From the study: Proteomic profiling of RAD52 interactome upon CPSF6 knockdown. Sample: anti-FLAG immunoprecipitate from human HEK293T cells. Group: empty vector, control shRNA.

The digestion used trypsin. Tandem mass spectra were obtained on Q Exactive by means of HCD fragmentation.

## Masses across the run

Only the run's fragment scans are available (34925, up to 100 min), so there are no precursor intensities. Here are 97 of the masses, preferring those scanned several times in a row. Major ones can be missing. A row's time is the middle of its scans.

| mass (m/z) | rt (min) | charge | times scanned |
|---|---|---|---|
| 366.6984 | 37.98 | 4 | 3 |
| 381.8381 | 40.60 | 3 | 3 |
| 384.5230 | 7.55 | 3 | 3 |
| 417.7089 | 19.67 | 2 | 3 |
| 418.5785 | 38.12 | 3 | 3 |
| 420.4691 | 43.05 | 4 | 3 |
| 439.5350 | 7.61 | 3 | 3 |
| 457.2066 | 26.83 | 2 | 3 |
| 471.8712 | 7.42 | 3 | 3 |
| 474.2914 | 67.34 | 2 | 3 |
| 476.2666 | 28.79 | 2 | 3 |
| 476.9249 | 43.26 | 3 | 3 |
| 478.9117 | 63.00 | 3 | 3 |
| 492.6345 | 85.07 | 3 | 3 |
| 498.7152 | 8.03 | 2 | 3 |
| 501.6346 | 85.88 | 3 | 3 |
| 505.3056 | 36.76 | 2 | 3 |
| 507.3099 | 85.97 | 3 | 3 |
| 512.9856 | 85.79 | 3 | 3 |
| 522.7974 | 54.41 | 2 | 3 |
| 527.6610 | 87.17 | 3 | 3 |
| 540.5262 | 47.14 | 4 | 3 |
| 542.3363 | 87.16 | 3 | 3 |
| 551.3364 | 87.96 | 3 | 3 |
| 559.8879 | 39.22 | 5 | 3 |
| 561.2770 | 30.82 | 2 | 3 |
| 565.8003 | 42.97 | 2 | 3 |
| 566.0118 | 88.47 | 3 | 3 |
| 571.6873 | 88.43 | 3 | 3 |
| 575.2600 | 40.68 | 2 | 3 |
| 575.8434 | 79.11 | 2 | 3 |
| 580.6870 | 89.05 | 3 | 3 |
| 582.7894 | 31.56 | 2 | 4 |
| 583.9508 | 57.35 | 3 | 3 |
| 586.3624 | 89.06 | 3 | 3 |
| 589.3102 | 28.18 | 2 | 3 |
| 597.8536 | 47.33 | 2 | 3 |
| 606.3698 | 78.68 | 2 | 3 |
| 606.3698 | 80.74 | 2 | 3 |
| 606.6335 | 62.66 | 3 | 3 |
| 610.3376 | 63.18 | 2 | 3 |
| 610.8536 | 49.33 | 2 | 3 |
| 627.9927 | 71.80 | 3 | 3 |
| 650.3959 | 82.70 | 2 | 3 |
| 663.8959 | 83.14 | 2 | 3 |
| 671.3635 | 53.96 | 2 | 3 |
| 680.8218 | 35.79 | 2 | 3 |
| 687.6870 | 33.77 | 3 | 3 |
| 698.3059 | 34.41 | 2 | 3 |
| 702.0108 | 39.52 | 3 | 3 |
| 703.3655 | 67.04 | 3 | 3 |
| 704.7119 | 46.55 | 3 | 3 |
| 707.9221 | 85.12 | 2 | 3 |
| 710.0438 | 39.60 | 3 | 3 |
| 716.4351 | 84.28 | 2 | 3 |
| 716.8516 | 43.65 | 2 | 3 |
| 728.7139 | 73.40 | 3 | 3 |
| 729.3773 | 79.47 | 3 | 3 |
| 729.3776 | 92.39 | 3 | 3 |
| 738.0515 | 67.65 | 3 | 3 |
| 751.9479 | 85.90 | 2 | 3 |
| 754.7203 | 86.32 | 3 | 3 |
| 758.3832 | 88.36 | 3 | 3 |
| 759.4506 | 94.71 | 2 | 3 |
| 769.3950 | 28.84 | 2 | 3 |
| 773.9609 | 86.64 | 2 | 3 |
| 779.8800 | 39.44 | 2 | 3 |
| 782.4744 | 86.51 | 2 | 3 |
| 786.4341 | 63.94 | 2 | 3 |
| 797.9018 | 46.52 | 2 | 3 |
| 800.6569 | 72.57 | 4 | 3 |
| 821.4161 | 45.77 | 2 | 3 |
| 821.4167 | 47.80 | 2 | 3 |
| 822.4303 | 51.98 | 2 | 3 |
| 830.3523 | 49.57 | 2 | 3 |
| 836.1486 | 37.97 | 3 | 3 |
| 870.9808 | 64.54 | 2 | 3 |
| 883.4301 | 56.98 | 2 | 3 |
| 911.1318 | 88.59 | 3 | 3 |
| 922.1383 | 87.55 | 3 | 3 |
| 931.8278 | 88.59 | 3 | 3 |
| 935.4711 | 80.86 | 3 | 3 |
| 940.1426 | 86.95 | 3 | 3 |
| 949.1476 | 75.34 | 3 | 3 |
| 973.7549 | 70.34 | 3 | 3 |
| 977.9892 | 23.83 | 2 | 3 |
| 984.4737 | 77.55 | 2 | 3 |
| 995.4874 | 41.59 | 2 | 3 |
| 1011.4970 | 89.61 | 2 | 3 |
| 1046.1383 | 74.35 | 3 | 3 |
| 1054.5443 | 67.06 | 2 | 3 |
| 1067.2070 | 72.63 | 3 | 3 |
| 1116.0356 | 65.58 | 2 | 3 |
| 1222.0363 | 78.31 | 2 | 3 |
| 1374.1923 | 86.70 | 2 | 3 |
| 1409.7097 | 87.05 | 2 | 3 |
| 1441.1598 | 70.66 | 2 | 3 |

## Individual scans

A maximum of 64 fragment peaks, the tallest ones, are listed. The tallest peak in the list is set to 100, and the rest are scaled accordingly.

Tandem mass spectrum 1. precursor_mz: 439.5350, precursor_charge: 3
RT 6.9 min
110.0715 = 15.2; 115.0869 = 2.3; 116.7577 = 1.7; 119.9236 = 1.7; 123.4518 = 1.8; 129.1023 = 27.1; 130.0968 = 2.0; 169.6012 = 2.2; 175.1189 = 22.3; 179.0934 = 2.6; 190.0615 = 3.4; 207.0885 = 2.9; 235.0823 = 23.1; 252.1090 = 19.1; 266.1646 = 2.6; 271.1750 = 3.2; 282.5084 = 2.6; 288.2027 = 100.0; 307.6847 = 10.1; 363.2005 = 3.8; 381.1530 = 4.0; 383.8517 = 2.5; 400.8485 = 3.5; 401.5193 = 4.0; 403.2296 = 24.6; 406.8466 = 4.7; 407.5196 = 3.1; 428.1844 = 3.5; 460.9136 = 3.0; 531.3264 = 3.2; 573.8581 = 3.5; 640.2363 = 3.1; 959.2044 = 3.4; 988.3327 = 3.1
Proposed sequence: NHEEEM(ox)KDLR - 99%
Peak annotations:
110.0715 = 15.2 "H immonium"; 115.0869 = 2.3 "?"; 116.7577 = 1.7 "?"; 119.9236 = 1.7 "?"; 123.4518 = 1.8 "?"; 129.1023 = 27.1 "?"; 130.0968 = 2.0 "?"; 169.6012 = 2.2 "?"; 175.1189 = 22.3 "y(1)+"; 179.0934 = 2.6 "?"; 190.0615 = 3.4 "?"; 207.0885 = 2.9 "?"; 235.0823 = 23.1 "b(2)-NH3+"; 252.1090 = 19.1 "b(2)+"; 266.1646 = 2.6 "y(4)++"; 271.1750 = 3.2 "y(2)-NH3+"; 282.5084 = 2.6 "?"; 288.2027 = 100.0 "y(2)+"; 307.6847 = 10.1 "?"; 363.2005 = 3.8 "?"; 381.1530 = 4.0 "b(3)+"; 383.8517 = 2.5 "?"; 400.8485 = 3.5 "?"; 401.5193 = 4.0 "y(9)+++"; 403.2296 = 24.6 "y(3)+"; 406.8466 = 4.7 "?"; 407.5196 = 3.1 "?"; 428.1844 = 3.5 "?"; 460.9136 = 3.0 "?"; 531.3264 = 3.2 "y(4)+"; 573.8581 = 3.5 "?"; 640.2363 = 3.1 "?"; 959.2044 = 3.4 "?"; 988.3327 = 3.1 "?"

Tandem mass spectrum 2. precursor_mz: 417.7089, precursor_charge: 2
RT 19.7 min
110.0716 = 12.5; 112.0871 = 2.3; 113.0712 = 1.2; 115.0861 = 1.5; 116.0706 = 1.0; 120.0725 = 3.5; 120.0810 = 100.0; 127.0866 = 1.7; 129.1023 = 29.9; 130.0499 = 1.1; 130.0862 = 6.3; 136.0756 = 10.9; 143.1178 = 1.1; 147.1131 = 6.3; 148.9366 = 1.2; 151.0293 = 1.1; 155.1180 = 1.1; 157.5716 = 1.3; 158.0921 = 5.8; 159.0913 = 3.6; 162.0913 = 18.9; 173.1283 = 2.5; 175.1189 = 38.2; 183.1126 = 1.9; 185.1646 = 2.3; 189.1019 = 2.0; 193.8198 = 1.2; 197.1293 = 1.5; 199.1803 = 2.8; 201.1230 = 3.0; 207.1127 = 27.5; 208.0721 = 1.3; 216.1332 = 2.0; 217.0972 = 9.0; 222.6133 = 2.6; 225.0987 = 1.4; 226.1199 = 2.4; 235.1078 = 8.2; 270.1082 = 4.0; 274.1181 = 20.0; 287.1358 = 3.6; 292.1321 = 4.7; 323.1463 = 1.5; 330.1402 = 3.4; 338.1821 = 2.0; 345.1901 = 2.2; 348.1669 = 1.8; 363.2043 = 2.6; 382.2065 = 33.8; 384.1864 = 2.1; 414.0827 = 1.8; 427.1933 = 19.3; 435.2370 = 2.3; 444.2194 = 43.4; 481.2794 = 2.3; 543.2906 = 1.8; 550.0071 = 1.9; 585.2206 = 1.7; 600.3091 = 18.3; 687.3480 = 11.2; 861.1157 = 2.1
Proposed sequence: FSGVPD(cam)R - 75%
Peak annotations:
110.0716 = 12.5 "?"; 112.0871 = 2.3 "R-NH3 immonium"; 113.0712 = 1.2 "?"; 115.0861 = 1.5 "?"; 116.0706 = 1.0 "?"; 120.0725 = 3.5 "?"; 120.0810 = 100.0 "F immonium"; 127.0866 = 1.7 "?"; 129.1023 = 29.9 "?"; 130.0499 = 1.1 "?"; 130.0862 = 6.3 "?"; 136.0756 = 10.9 "?"; 143.1178 = 1.1 "?"; 147.1131 = 6.3 "?"; 148.9366 = 1.2 "?"; 151.0293 = 1.1 "?"; 155.1180 = 1.1 "?"; 157.5716 = 1.3 "?"; 158.0921 = 5.8 "y(1)-NH3+"; 159.0913 = 3.6 "?"; 162.0913 = 18.9 "?"; 173.1283 = 2.5 "?"; 175.1189 = 38.2 "y(1)+"; 183.1126 = 1.9 "?"; 185.1646 = 2.3 "?"; 189.1019 = 2.0 "?"; 193.8198 = 1.2 "?"; 197.1293 = 1.5 "internal VP"; 199.1803 = 2.8 "?"; 201.1230 = 3.0 "?"; 207.1127 = 27.5 "a(2)+"; 208.0721 = 1.3 "?"; 216.1332 = 2.0 "?"; 217.0972 = 9.0 "b(2)-H2O+"; 222.6133 = 2.6 "?"; 225.0987 = 1.4 "?"; 226.1199 = 2.4 "?"; 235.1078 = 8.2 "b(2)+"; 270.1082 = 4.0 "internal PD(cam)"; 274.1181 = 20.0 "b(3)-H2O+"; 287.1358 = 3.6 "?"; 292.1321 = 4.7 "b(3)+"; 323.1463 = 1.5 "?"; 330.1402 = 3.4 "y(2)-NH3+"; 338.1821 = 2.0 "?"; 345.1901 = 2.2 "?"; 348.1669 = 1.8 "?"; 363.2043 = 2.6 "?"; 382.2065 = 33.8 "?"; 384.1864 = 2.1 "?"; 414.0827 = 1.8 "?"; 427.1933 = 19.3 "y(3)-NH3+"; 435.2370 = 2.3 "?"; 444.2194 = 43.4 "y(3)+"; 481.2794 = 2.3 "?"; 543.2906 = 1.8 "y(4)+"; 550.0071 = 1.9 "?"; 585.2206 = 1.7 "?"; 600.3091 = 18.3 "y(5)+"; 687.3480 = 11.2 "y(6)+"; 861.1157 = 2.1 "?"

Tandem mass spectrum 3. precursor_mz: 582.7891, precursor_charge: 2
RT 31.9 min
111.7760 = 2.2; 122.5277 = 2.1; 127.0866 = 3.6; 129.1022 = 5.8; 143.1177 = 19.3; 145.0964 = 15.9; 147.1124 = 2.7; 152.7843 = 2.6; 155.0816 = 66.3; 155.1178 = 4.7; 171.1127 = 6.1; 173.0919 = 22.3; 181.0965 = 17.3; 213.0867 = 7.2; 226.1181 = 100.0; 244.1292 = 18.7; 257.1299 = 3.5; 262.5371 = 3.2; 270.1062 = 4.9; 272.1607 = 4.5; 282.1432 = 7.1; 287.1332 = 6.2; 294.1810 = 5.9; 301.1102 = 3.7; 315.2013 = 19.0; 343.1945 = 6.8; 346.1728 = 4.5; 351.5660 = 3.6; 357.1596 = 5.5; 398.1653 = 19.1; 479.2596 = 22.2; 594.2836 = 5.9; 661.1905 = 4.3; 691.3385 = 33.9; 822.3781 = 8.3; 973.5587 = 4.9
Proposed sequence: ATAVMPDGQFK - 99%
Peak annotations:
111.7760 = 2.2 "?"; 122.5277 = 2.1 "?"; 127.0866 = 3.6 "?"; 129.1022 = 5.8 "y(1)-H2O+"; 143.1177 = 19.3 "internal AV-CO"; 145.0964 = 15.9 "a(2)+"; 147.1124 = 2.7 "y(1)+"; 152.7843 = 2.6 "?"; 155.0816 = 66.3 "b(2)-H2O+"; 155.1178 = 4.7 "?"; 171.1127 = 6.1 "internal AV"; 173.0919 = 22.3 "b(2)+"; 181.0965 = 17.3 "?"; 213.0867 = 7.2 "internal PD"; 226.1181 = 100.0 "b(3)-H2O+"; 244.1292 = 18.7 "b(3)+"; 257.1299 = 3.5 "?"; 262.5371 = 3.2 "?"; 270.1062 = 4.9 "internal PDG"; 272.1607 = 4.5 "internal TAV"; 282.1432 = 7.1 "?"; 287.1332 = 6.2 "?"; 294.1810 = 5.9 "y(2)+"; 301.1102 = 3.7 "?"; 315.2013 = 19.0 "a(4)+"; 343.1945 = 6.8 "b(4)+"; 346.1728 = 4.5 "y(6)++"; 351.5660 = 3.6 "?"; 357.1596 = 5.5 "?"; 398.1653 = 19.1 "internal PDGQ"; 479.2596 = 22.2 "y(4)+"; 594.2836 = 5.9 "y(5)+"; 661.1905 = 4.3 "?"; 691.3385 = 33.9 "y(6)+"; 822.3781 = 8.3 "y(7)+"; 973.5587 = 4.9 "?"

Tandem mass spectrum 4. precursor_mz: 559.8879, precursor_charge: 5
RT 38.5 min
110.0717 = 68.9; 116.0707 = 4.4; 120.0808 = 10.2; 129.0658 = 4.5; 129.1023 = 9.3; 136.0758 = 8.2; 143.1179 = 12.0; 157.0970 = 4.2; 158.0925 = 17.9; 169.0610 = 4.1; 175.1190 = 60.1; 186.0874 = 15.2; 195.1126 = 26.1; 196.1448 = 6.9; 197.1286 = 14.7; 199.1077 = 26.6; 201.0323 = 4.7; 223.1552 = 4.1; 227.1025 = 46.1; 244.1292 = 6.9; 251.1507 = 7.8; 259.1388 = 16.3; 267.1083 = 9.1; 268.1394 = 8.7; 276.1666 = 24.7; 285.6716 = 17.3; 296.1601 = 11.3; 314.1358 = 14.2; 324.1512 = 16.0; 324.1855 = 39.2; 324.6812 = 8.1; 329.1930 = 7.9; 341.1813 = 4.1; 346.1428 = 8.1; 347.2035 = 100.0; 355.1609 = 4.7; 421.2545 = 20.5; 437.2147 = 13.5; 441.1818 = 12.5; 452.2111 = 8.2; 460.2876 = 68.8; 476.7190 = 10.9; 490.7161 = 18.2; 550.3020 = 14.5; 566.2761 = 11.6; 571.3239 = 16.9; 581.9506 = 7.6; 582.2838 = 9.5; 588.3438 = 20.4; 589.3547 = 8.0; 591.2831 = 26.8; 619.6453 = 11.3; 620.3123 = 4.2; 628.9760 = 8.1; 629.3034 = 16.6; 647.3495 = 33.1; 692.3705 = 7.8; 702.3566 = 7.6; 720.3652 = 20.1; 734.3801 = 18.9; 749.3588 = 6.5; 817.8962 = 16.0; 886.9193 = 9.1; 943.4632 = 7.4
Proposed sequence: GC(cam)GPEKDHVYLQLHHLPPEQLATR - 90%
Peak annotations:
110.0717 = 68.9 "H immonium"; 116.0707 = 4.4 "?"; 120.0808 = 10.2 "?"; 129.0658 = 4.5 "?"; 129.1023 = 9.3 "?"; 136.0758 = 8.2 "Y immonium"; 143.1179 = 12.0 "?"; 157.0970 = 4.2 "?"; 158.0925 = 17.9 "y(1)-NH3+"; 169.0610 = 4.1 "?"; 175.1190 = 60.1 "y(1)+"; 186.0874 = 15.2 "?"; 195.1126 = 26.1 "internal PP"; 196.1448 = 6.9 "?"; 197.1286 = 14.7 "?"; 199.1077 = 26.6 "internal PE-CO"; 201.0323 = 4.7 "?"; 223.1552 = 4.1 "internal LH-CO"; 227.1025 = 46.1 "internal PE"; 244.1292 = 6.9 "internal KD"; 251.1507 = 7.8 "internal LH"; 259.1388 = 16.3 "y(2)-NH3+"; 267.1083 = 9.1 "?"; 268.1394 = 8.7 "?"; 276.1666 = 24.7 "y(2)+"; 285.6716 = 17.3 "y(5)-H2O++"; 296.1601 = 11.3 "?"; 314.1358 = 14.2 "?"; 324.1512 = 16.0 "?"; 324.1855 = 39.2 "?"; 324.6812 = 8.1 "?"; 329.1930 = 7.9 "y(3)-H2O+"; 341.1813 = 4.1 "?"; 346.1428 = 8.1 "?"; 347.2035 = 100.0 "y(3)+"; 355.1609 = 4.7 "internal PEQ"; 421.2545 = 20.5 "?"; 437.2147 = 13.5 "?"; 441.1818 = 12.5 "b(8)++"; 452.2111 = 8.2 "internal PPEQ"; 460.2876 = 68.8 "y(4)+"; 476.7190 = 10.9 "?"; 490.7161 = 18.2 "b(9)++"; 550.3020 = 14.5 "?"; 566.2761 = 11.6 "?"; 571.3239 = 16.9 "y(5)-NH3+"; 581.9506 = 7.6 "?"; 582.2838 = 9.5 "?"; 588.3438 = 20.4 "y(5)+"; 589.3547 = 8.0 "?"; 591.2831 = 26.8 "b(15)+++"; 619.6453 = 11.3 "?"; 620.3123 = 4.2 "?"; 628.9760 = 8.1 "b(16)+++"; 629.3034 = 16.6 "?"; 647.3495 = 33.1 "?"; 692.3705 = 7.8 "?"; 702.3566 = 7.6 "?"; 720.3652 = 20.1 "?"; 734.3801 = 18.9 "?"; 749.3588 = 6.5 "b(13)++"; 817.8962 = 16.0 "b(14)++"; 886.9193 = 9.1 "?"; 943.4632 = 7.4 "?"

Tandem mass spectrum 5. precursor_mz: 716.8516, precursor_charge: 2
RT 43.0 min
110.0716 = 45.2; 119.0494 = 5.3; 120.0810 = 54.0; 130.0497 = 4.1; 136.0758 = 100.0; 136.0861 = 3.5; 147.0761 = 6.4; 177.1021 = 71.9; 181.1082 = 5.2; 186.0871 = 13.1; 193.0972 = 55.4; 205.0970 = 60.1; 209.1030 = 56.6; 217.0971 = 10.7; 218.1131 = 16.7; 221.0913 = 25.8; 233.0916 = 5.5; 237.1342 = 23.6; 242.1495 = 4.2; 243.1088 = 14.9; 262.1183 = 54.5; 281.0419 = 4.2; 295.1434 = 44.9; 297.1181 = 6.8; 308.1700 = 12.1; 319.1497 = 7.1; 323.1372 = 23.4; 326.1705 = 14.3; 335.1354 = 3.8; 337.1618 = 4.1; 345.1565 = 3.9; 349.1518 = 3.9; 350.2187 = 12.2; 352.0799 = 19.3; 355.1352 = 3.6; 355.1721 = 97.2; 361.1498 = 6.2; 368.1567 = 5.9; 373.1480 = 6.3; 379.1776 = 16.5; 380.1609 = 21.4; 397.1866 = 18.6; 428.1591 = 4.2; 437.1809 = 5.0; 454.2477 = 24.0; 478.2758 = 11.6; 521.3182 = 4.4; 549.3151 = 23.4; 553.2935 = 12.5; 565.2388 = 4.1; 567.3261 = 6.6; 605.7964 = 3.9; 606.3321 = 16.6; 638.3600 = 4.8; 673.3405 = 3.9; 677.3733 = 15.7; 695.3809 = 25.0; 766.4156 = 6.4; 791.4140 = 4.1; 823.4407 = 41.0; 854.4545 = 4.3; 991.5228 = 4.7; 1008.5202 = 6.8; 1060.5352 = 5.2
Proposed sequence: GFGYGQGAGALVHAQ - 99%
Peak annotations:
110.0716 = 45.2 "H immonium"; 119.0494 = 5.3 "?"; 120.0810 = 54.0 "F immonium"; 130.0497 = 4.1 "y(1)-NH3+"; 136.0758 = 100.0 "Y immonium"; 136.0861 = 3.5 "?"; 147.0761 = 6.4 "y(1)+"; 177.1021 = 71.9 "a(2)+"; 181.1082 = 5.2 "internal HA-CO"; 186.0871 = 13.1 "internal GQ"; 193.0972 = 55.4 "internal GY-CO"; 205.0970 = 60.1 "b(2)+"; 209.1030 = 56.6 "internal HA"; 217.0971 = 10.7 "?"; 218.1131 = 16.7 "y(2)+"; 221.0913 = 25.8 "internal GY"; 233.0916 = 5.5 "?"; 237.1342 = 23.6 "internal VH"; 242.1495 = 4.2 "internal GAL"; 243.1088 = 14.9 "internal GQG"; 262.1183 = 54.5 "b(3)+"; 281.0419 = 4.2 "?"; 295.1434 = 44.9 "?"; 297.1181 = 6.8 "?"; 308.1700 = 12.1 "internal VHA"; 319.1497 = 7.1 "?"; 323.1372 = 23.4 "?"; 326.1705 = 14.3 "?"; 335.1354 = 3.8 "?"; 337.1618 = 4.1 "y(3)-H2O+"; 345.1565 = 3.9 "?"; 349.1518 = 3.9 "internal YGQ"; 350.2187 = 12.2 "internal LVH"; 352.0799 = 19.3 "?"; 355.1352 = 3.6 "?"; 355.1721 = 97.2 "y(3)+"; 361.1498 = 6.2 "?"; 368.1567 = 5.9 "internal FGY"; 373.1480 = 6.3 "?"; 379.1776 = 16.5 "?"; 380.1609 = 21.4 "?"; 397.1866 = 18.6 "?"; 428.1591 = 4.2 "?"; 437.1809 = 5.0 "?"; 454.2477 = 24.0 "?"; 478.2758 = 11.6 "?"; 521.3182 = 4.4 "?"; 549.3151 = 23.4 "?"; 553.2935 = 12.5 "?"; 565.2388 = 4.1 "?"; 567.3261 = 6.6 "y(5)+"; 605.7964 = 3.9 "?"; 606.3321 = 16.6 "?"; 638.3600 = 4.8 "y(6)+"; 673.3405 = 3.9 "?"; 677.3733 = 15.7 "?"; 695.3809 = 25.0 "y(7)+"; 766.4156 = 6.4 "y(8)+"; 791.4140 = 4.1 "?"; 823.4407 = 41.0 "y(9)+"; 854.4545 = 4.3 "?"; 991.5228 = 4.7 "?"; 1008.5202 = 6.8 "y(11)+"; 1060.5352 = 5.2 "?"

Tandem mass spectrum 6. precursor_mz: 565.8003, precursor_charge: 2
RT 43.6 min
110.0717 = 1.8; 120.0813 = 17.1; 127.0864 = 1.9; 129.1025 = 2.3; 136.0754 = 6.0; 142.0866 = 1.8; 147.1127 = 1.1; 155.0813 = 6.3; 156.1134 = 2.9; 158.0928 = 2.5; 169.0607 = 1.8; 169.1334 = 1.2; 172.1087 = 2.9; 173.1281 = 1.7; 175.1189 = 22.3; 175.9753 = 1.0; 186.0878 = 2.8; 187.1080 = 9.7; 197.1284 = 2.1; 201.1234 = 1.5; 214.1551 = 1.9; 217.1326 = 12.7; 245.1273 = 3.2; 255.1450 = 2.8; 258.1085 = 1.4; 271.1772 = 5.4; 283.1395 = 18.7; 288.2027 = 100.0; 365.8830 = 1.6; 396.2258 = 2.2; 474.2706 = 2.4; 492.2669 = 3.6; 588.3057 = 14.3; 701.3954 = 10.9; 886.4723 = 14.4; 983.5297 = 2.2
Proposed sequence: FPGQLNADLR - 99%
Peak annotations:
110.0717 = 1.8 "?"; 120.0813 = 17.1 "F immonium"; 127.0864 = 1.9 "internal PG-CO"; 129.1025 = 2.3 "?"; 136.0754 = 6.0 "?"; 142.0866 = 1.8 "?"; 147.1127 = 1.1 "?"; 155.0813 = 6.3 "internal PG"; 156.1134 = 2.9 "?"; 158.0928 = 2.5 "y(1)-NH3+"; 169.0607 = 1.8 "?"; 169.1334 = 1.2 "?"; 172.1087 = 2.9 "?"; 173.1281 = 1.7 "?"; 175.1189 = 22.3 "y(1)+"; 175.9753 = 1.0 "?"; 186.0878 = 2.8 "internal GQ"; 187.1080 = 9.7 "?"; 197.1284 = 2.1 "?"; 201.1234 = 1.5 "?"; 214.1551 = 1.9 "?"; 217.1326 = 12.7 "a(2)+"; 245.1273 = 3.2 "b(2)+"; 255.1450 = 2.8 "?"; 258.1085 = 1.4 "?"; 271.1772 = 5.4 "y(2)-NH3+"; 283.1395 = 18.7 "internal PGQ"; 288.2027 = 100.0 "y(2)+"; 365.8830 = 1.6 "?"; 396.2258 = 2.2 "internal PGQL"; 474.2706 = 2.4 "y(4)+"; 492.2669 = 3.6 "y(9)++"; 588.3057 = 14.3 "y(5)+"; 701.3954 = 10.9 "y(6)+"; 886.4723 = 14.4 "y(8)+"; 983.5297 = 2.2 "y(9)+"

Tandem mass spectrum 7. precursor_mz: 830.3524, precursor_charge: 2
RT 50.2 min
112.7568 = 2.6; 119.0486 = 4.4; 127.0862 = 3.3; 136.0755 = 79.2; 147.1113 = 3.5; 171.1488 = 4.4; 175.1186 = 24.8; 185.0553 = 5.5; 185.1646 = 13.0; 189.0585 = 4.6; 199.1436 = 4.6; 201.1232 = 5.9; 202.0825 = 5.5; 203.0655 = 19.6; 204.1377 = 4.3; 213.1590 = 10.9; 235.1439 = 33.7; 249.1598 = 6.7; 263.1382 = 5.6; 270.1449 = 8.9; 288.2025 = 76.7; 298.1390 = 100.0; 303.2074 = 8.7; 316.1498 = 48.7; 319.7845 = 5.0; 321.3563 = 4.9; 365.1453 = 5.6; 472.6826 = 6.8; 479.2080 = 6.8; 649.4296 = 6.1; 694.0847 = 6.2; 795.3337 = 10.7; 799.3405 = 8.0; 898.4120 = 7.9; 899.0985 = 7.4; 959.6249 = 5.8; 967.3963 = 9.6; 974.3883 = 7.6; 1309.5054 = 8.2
Proposed sequence: DSLYVDGDC(cam)TMDIR - 99%
Peak annotations:
112.7568 = 2.6 "?"; 119.0486 = 4.4 "?"; 127.0862 = 3.3 "?"; 136.0755 = 79.2 "Y immonium"; 147.1113 = 3.5 "?"; 171.1488 = 4.4 "?"; 175.1186 = 24.8 "y(1)+"; 185.0553 = 5.5 "b(2)-H2O+"; 185.1646 = 13.0 "?"; 189.0585 = 4.6 "?"; 199.1436 = 4.6 "?"; 201.1232 = 5.9 "internal SL"; 202.0825 = 5.5 "?"; 203.0655 = 19.6 "b(2)+"; 204.1377 = 4.3 "?"; 213.1590 = 10.9 "?"; 235.1439 = 33.7 "internal YV-CO"; 249.1598 = 6.7 "?"; 263.1382 = 5.6 "internal YV"; 270.1449 = 8.9 "?"; 288.2025 = 76.7 "y(2)+"; 298.1390 = 100.0 "b(3)-H2O+"; 303.2074 = 8.7 "?"; 316.1498 = 48.7 "b(3)+"; 319.7845 = 5.0 "?"; 321.3563 = 4.9 "?"; 365.1453 = 5.6 "?"; 472.6826 = 6.8 "?"; 479.2080 = 6.8 "b(4)+"; 649.4296 = 6.1 "?"; 694.0847 = 6.2 "?"; 795.3337 = 10.7 "?"; 799.3405 = 8.0 "?"; 898.4120 = 7.9 "?"; 899.0985 = 7.4 "?"; 959.6249 = 5.8 "?"; 967.3963 = 9.6 "y(8)+"; 974.3883 = 7.6 "?"; 1309.5054 = 8.2 "?"

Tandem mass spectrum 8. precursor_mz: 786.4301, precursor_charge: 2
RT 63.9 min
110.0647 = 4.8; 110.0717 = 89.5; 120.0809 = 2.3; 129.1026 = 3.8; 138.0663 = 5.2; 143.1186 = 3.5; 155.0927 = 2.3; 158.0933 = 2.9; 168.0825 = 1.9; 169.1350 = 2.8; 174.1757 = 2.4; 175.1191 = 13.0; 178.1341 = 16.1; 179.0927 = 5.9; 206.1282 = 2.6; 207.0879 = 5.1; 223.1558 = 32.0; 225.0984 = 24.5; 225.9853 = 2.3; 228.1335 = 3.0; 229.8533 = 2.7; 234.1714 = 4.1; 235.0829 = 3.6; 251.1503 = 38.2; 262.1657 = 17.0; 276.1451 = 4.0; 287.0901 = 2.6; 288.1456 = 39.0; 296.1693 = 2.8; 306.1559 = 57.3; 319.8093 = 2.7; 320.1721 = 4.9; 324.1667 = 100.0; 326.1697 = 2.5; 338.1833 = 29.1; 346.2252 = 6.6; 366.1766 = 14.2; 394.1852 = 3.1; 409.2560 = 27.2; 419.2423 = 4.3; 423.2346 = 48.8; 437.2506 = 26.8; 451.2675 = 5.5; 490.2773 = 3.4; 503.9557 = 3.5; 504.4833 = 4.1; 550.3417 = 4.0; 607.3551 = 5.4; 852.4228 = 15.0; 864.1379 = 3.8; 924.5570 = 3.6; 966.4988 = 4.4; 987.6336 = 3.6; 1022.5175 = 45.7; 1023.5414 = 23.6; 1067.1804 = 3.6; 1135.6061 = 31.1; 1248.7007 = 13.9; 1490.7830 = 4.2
Proposed sequence: VSHLLGINVTDFTR - 99%
Peak annotations:
110.0647 = 4.8 "?"; 110.0717 = 89.5 "H immonium"; 120.0809 = 2.3 "F immonium"; 129.1026 = 3.8 "?"; 138.0663 = 5.2 "?"; 143.1186 = 3.5 "?"; 155.0927 = 2.3 "?"; 158.0933 = 2.9 "y(1)-NH3+"; 168.0825 = 1.9 "?"; 169.1350 = 2.8 "?"; 174.1757 = 2.4 "?"; 175.1191 = 13.0 "y(1)+"; 178.1341 = 16.1 "?"; 179.0927 = 5.9 "?"; 206.1282 = 2.6 "?"; 207.0879 = 5.1 "internal SH-H2O"; 223.1558 = 32.0 "internal HL-CO"; 225.0984 = 24.5 "internal SH"; 225.9853 = 2.3 "?"; 228.1335 = 3.0 "internal IN"; 229.8533 = 2.7 "?"; 234.1714 = 4.1 "?"; 235.0829 = 3.6 "?"; 251.1503 = 38.2 "internal HL"; 262.1657 = 17.0 "?"; 276.1451 = 4.0 "?"; 287.0901 = 2.6 "?"; 288.1456 = 39.0 "?"; 296.1693 = 2.8 "a(3)+"; 306.1559 = 57.3 "b(3)-H2O+"; 319.8093 = 2.7 "?"; 320.1721 = 4.9 "internal SHL-H2O"; 324.1667 = 100.0 "b(3)+"; 326.1697 = 2.5 "?"; 338.1833 = 29.1 "internal SHL"; 346.2252 = 6.6 "?"; 366.1766 = 14.2 "?"; 394.1852 = 3.1 "?"; 409.2560 = 27.2 "a(4)+"; 419.2423 = 4.3 "b(4)-H2O+"; 423.2346 = 48.8 "y(3)+"; 437.2506 = 26.8 "b(4)+"; 451.2675 = 5.5 "internal SHLL"; 490.2773 = 3.4 "?"; 503.9557 = 3.5 "?"; 504.4833 = 4.1 "?"; 550.3417 = 4.0 "b(5)+"; 607.3551 = 5.4 "b(6)+"; 852.4228 = 15.0 "y(7)+"; 864.1379 = 3.8 "?"; 924.5570 = 3.6 "?"; 966.4988 = 4.4 "?"; 987.6336 = 3.6 "?"; 1022.5175 = 45.7 "y(9)+"; 1023.5414 = 23.6 "?"; 1067.1804 = 3.6 "?"; 1135.6061 = 31.1 "y(10)+"; 1248.7007 = 13.9 "y(11)+"; 1490.7830 = 4.2 "?"

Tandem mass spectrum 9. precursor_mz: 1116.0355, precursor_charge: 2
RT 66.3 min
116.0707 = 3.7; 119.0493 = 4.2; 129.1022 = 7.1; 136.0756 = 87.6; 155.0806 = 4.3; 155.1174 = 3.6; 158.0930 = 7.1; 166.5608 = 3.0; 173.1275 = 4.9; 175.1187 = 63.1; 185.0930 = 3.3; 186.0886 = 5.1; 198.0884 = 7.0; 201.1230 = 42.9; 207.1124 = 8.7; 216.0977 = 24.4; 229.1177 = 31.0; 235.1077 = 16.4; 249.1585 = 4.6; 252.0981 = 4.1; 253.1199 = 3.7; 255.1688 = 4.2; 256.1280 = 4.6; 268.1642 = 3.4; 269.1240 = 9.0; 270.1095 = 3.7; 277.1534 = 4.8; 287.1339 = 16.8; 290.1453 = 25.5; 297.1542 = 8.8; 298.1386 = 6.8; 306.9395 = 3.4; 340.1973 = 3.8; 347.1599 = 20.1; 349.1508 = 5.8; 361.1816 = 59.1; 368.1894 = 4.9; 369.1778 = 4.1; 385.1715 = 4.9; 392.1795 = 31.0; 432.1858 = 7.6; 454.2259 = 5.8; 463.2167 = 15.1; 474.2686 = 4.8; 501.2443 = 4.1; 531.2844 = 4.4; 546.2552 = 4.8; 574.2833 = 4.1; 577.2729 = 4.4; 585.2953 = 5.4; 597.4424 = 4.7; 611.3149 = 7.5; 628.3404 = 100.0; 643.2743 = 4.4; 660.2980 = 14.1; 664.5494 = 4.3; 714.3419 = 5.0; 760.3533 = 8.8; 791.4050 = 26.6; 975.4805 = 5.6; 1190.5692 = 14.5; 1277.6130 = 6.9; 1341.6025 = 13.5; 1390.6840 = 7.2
Proposed sequence: DLYANTVLSGGTTM(ox)YPGIADR - 98%
Peak annotations:
116.0707 = 3.7 "?"; 119.0493 = 4.2 "?"; 129.1022 = 7.1 "?"; 136.0756 = 87.6 "Y immonium"; 155.0806 = 4.3 "internal PG"; 155.1174 = 3.6 "?"; 158.0930 = 7.1 "y(1)-NH3+"; 166.5608 = 3.0 "?"; 173.1275 = 4.9 "?"; 175.1187 = 63.1 "y(1)+"; 185.0930 = 3.3 "?"; 186.0886 = 5.1 "internal AN"; 198.0884 = 7.0 "internal NT-H2O"; 201.1230 = 42.9 "a(2)+"; 207.1124 = 8.7 "internal YA-CO"; 216.0977 = 24.4 "internal NT"; 229.1177 = 31.0 "b(2)+"; 235.1077 = 16.4 "internal YA"; 249.1585 = 4.6 "internal LY-CO"; 252.0981 = 4.1 "?"; 253.1199 = 3.7 "?"; 255.1688 = 4.2 "?"; 256.1280 = 4.6 "?"; 268.1642 = 3.4 "internal PGI"; 269.1240 = 9.0 "internal ANT-H2O"; 270.1095 = 3.7 "?"; 277.1534 = 4.8 "internal LY"; 287.1339 = 16.8 "internal ANT"; 290.1453 = 25.5 "y(2)+"; 297.1542 = 8.8 "?"; 298.1386 = 6.8 "?"; 306.9395 = 3.4 "?"; 340.1973 = 3.8 "?"; 347.1599 = 20.1 "?"; 349.1508 = 5.8 "internal YAN"; 361.1816 = 59.1 "y(3)+"; 368.1894 = 4.9 "?"; 369.1778 = 4.1 "?"; 385.1715 = 4.9 "?"; 392.1795 = 31.0 "b(3)+"; 432.1858 = 7.6 "?"; 454.2259 = 5.8 "internal PGIAD"; 463.2167 = 15.1 "b(4)+"; 474.2686 = 4.8 "y(4)+"; 501.2443 = 4.1 "?"; 531.2844 = 4.4 "y(5)+"; 546.2552 = 4.8 "?"; 574.2833 = 4.1 "?"; 577.2729 = 4.4 "?"; 585.2953 = 5.4 "?"; 597.4424 = 4.7 "?"; 611.3149 = 7.5 "y(6)-NH3+"; 628.3404 = 100.0 "y(6)+"; 643.2743 = 4.4 "?"; 660.2980 = 14.1 "b(6)-H2O+"; 664.5494 = 4.3 "?"; 714.3419 = 5.0 "?"; 760.3533 = 8.8 "b(7)-NH3+"; 791.4050 = 26.6 "y(7)+"; 975.4805 = 5.6 "y(9)-CH4SO+"; 1190.5692 = 14.5 "?"; 1277.6130 = 6.9 "y(13)-CH4SO+"; 1341.6025 = 13.5 "y(13)+"; 1390.6840 = 7.2 "y(14)-CH4SO+"

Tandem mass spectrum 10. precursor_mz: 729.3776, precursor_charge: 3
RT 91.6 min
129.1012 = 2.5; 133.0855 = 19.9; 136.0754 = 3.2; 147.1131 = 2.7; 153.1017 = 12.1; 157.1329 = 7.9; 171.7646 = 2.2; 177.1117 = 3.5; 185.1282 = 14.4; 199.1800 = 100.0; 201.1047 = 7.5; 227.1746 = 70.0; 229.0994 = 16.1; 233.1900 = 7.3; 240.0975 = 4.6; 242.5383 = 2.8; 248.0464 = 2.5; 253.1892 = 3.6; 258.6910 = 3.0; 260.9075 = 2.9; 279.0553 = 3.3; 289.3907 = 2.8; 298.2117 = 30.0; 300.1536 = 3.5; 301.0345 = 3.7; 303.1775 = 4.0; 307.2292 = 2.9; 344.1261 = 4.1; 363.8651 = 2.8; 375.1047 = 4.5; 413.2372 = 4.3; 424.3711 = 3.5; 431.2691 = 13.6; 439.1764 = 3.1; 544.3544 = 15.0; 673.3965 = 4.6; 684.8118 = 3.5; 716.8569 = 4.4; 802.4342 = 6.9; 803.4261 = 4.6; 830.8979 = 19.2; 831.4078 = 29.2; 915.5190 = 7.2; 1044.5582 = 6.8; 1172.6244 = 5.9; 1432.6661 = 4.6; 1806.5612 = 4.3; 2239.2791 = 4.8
Proposed sequence: LLALDPMMEQEIEEIRQK - 99%
Peak annotations:
129.1012 = 2.5 "y(1)-H2O+"; 133.0855 = 19.9 "?"; 136.0754 = 3.2 "?"; 147.1131 = 2.7 "y(1)+"; 153.1017 = 12.1 "?"; 157.1329 = 7.9 "internal LA-CO"; 171.7646 = 2.2 "?"; 177.1117 = 3.5 "?"; 185.1282 = 14.4 "internal LA"; 199.1800 = 100.0 "a(2)+"; 201.1047 = 7.5 "internal PM-CO"; 227.1746 = 70.0 "b(2)+"; 229.0994 = 16.1 "internal PM"; 233.1900 = 7.3 "?"; 240.0975 = 4.6 "?"; 242.5383 = 2.8 "?"; 248.0464 = 2.5 "?"; 253.1892 = 3.6 "?"; 258.6910 = 3.0 "?"; 260.9075 = 2.9 "?"; 279.0553 = 3.3 "?"; 289.3907 = 2.8 "?"; 298.2117 = 30.0 "b(3)+"; 300.1536 = 3.5 "internal ALD"; 301.0345 = 3.7 "?"; 303.1775 = 4.0 "?"; 307.2292 = 2.9 "?"; 344.1261 = 4.1 "internal DPM"; 363.8651 = 2.8 "?"; 375.1047 = 4.5 "?"; 413.2372 = 4.3 "internal LALD"; 424.3711 = 3.5 "?"; 431.2691 = 13.6 "y(3)+"; 439.1764 = 3.1 "?"; 544.3544 = 15.0 "y(4)+"; 673.3965 = 4.6 "y(5)+"; 684.8118 = 3.5 "?"; 716.8569 = 4.4 "y(11)++"; 802.4342 = 6.9 "y(6)+"; 803.4261 = 4.6 "?"; 830.8979 = 19.2 "y(13)++"; 831.4078 = 29.2 "?"; 915.5190 = 7.2 "y(7)+"; 1044.5582 = 6.8 "y(8)+"; 1172.6244 = 5.9 "y(9)+"; 1432.6661 = 4.6 "?"; 1806.5612 = 4.3 "?"; 2239.2791 = 4.8 "?"

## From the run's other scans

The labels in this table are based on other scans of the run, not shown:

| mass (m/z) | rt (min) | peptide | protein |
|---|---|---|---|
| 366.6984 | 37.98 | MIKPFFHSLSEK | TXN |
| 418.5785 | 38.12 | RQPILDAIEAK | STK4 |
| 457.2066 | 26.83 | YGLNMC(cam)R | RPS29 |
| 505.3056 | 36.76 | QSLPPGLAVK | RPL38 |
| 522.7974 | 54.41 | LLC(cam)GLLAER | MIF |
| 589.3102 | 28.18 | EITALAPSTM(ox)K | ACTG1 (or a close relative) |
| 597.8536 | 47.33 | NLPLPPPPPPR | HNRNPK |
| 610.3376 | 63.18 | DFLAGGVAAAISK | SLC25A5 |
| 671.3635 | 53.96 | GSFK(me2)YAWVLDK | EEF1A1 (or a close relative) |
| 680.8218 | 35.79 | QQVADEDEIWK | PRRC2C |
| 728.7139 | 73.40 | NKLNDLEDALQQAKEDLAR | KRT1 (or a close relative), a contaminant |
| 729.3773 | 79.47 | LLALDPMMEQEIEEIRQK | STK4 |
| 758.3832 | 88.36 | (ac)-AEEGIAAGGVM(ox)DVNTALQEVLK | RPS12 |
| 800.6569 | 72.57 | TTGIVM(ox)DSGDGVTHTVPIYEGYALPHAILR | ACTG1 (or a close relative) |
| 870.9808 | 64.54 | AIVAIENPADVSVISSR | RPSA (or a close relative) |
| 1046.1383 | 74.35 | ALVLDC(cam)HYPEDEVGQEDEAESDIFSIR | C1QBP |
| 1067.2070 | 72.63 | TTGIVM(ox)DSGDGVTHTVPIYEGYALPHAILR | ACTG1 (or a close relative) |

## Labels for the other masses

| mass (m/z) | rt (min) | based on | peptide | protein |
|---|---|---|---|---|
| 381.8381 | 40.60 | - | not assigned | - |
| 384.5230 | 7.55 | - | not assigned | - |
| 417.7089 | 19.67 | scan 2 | FSGVPD(cam)R (uncertain) | IGKV2D-26 (or a close relative), if the peptide is right |
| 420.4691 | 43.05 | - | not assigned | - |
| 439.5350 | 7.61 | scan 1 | NHEEEM(ox)KDLR | KRT10 (or a close relative), a contaminant |
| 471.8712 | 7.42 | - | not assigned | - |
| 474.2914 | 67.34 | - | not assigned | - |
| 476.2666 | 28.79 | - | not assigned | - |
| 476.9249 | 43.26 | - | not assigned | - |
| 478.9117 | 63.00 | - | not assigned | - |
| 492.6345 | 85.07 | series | probably an ethoxylated polymer, one of a series with steps of C2H4O | - |
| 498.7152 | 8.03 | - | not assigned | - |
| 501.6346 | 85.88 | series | probably an ethoxylated polymer, one of a series with steps of C2H4O | - |
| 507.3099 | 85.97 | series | probably an ethoxylated polymer, one of a series with steps of C2H4O | - |
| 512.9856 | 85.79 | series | probably an ethoxylated polymer, one of a series with steps of C2H4O | - |
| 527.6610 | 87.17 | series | probably an ethoxylated polymer, one of a series with steps of C2H4O | - |
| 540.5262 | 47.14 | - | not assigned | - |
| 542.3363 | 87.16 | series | probably an ethoxylated polymer, one of a series with steps of C2H4O | - |
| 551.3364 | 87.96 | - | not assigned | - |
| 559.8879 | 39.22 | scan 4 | GC(cam)GPEKDHVYLQLHHLPPEQLATR | SDHA |
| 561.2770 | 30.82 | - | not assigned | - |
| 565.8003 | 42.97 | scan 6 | FPGQLNADLR | TUBB (or a close relative) |
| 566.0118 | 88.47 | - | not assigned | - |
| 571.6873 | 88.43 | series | probably an ethoxylated polymer, one of a series with steps of C2H4O | - |
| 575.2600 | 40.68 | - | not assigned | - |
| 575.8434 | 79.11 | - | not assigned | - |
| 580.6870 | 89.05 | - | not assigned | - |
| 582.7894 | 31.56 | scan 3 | ATAVMPDGQFK | PRDX1 |
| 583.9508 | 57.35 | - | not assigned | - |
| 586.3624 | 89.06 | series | probably an ethoxylated polymer, one of a series with steps of C2H4O | - |
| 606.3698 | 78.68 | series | probably an ethoxylated polymer, one of a series with steps of C2H4O | - |
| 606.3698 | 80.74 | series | probably an ethoxylated polymer, one of a series with steps of C2H4O | - |
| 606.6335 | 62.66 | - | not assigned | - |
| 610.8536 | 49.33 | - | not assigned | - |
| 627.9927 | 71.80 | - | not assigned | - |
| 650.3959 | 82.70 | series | probably an ethoxylated polymer, one of a series with steps of C2H4O | - |
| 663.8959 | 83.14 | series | probably an ethoxylated polymer, one of a series with steps of C2H4O | - |
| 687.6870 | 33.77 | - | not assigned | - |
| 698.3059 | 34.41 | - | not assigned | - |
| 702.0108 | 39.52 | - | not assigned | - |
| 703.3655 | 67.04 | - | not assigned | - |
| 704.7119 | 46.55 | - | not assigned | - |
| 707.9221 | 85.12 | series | probably an ethoxylated polymer, one of a series with steps of C2H4O | - |
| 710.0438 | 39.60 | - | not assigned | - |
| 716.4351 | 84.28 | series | probably an ethoxylated polymer, one of a series with steps of C2H4O | - |
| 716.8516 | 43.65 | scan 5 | GFGYGQGAGALVHAQ | CSRP2 |
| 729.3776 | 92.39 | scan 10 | LLALDPMMEQEIEEIRQK | STK4 |
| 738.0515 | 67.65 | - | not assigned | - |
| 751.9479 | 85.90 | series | probably an ethoxylated polymer, one of a series with steps of C2H4O | - |
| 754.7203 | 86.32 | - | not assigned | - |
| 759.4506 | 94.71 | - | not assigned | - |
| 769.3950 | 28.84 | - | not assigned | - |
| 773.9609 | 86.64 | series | probably an ethoxylated polymer, one of a series with steps of C2H4O | - |
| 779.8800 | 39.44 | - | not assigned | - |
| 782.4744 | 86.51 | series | probably an ethoxylated polymer, one of a series with steps of C2H4O | - |
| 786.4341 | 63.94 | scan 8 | VSHLLGINVTDFTR | MYH9 |
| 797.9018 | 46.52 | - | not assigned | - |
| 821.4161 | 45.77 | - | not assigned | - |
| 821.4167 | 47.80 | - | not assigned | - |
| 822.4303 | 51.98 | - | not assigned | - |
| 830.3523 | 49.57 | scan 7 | DSLYVDGDC(cam)TMDIR | PFN2 |
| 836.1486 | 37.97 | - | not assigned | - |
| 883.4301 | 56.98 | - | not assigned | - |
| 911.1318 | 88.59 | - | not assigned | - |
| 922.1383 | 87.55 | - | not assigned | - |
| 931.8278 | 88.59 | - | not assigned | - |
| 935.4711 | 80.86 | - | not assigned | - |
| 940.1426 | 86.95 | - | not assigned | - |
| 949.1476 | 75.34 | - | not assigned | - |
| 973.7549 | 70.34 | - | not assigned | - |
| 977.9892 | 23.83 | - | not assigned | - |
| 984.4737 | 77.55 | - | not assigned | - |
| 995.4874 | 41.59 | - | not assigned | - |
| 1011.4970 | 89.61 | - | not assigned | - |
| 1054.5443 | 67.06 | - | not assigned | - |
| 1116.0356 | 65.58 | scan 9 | DLYANTVLSGGTTM(ox)YPGIADR | ACTG1 (or a close relative) |
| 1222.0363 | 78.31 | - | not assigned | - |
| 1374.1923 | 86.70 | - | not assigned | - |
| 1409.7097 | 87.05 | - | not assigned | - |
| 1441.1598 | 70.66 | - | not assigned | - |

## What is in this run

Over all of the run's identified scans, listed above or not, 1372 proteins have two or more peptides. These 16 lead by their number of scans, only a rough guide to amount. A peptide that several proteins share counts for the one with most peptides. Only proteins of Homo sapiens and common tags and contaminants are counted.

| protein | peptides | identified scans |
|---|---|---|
| Serine/threonine-protein kinase 4 (STK4, Q13043) | 30 | 287 |
| Myosin-9 (MYH9, P35579) | 146 | 243 |
| Myosin-10 (MYH10, P35580) | 110 | 169 |
| Peroxiredoxin-1 (PRDX1, Q06830) | 24 | 127 |
| Actin, cytoplasmic 2 (ACTG1, P63261) | 26 | 115 |
| Keratin, type II cytoskeletal 1 (KRT1, P04264), a common contaminant | 47 | 112 |
| Elongation factor 1-alpha 1 (EEF1A1, P68104) (or a close relative) | 30 | 107 |
| Tubulin beta chain (TUBB, P07437) | 30 | 102 |
| Protein transport protein Sec16A (SEC16A, O15027) | 70 | 101 |
| Succinate dehydrogenase [ubiquinone] flavoprotein subunit, mitochondrial (SDHA, P31040) | 37 | 96 |
| Fatty acid synthase (FASN, P49327) | 79 | 95 |
| Desmoplakin (DSP, P15924) | 76 | 85 |
| Heat shock cognate 71 kDa protein (HSPA8, P11142) | 43 | 82 |
| Vimentin (VIM, P08670) | 43 | 75 |
| DNA-dependent protein kinase catalytic subunit (PRKDC, P78527) | 71 | 72 |
| Filamin-A (FLNA, P21333) | 64 | 72 |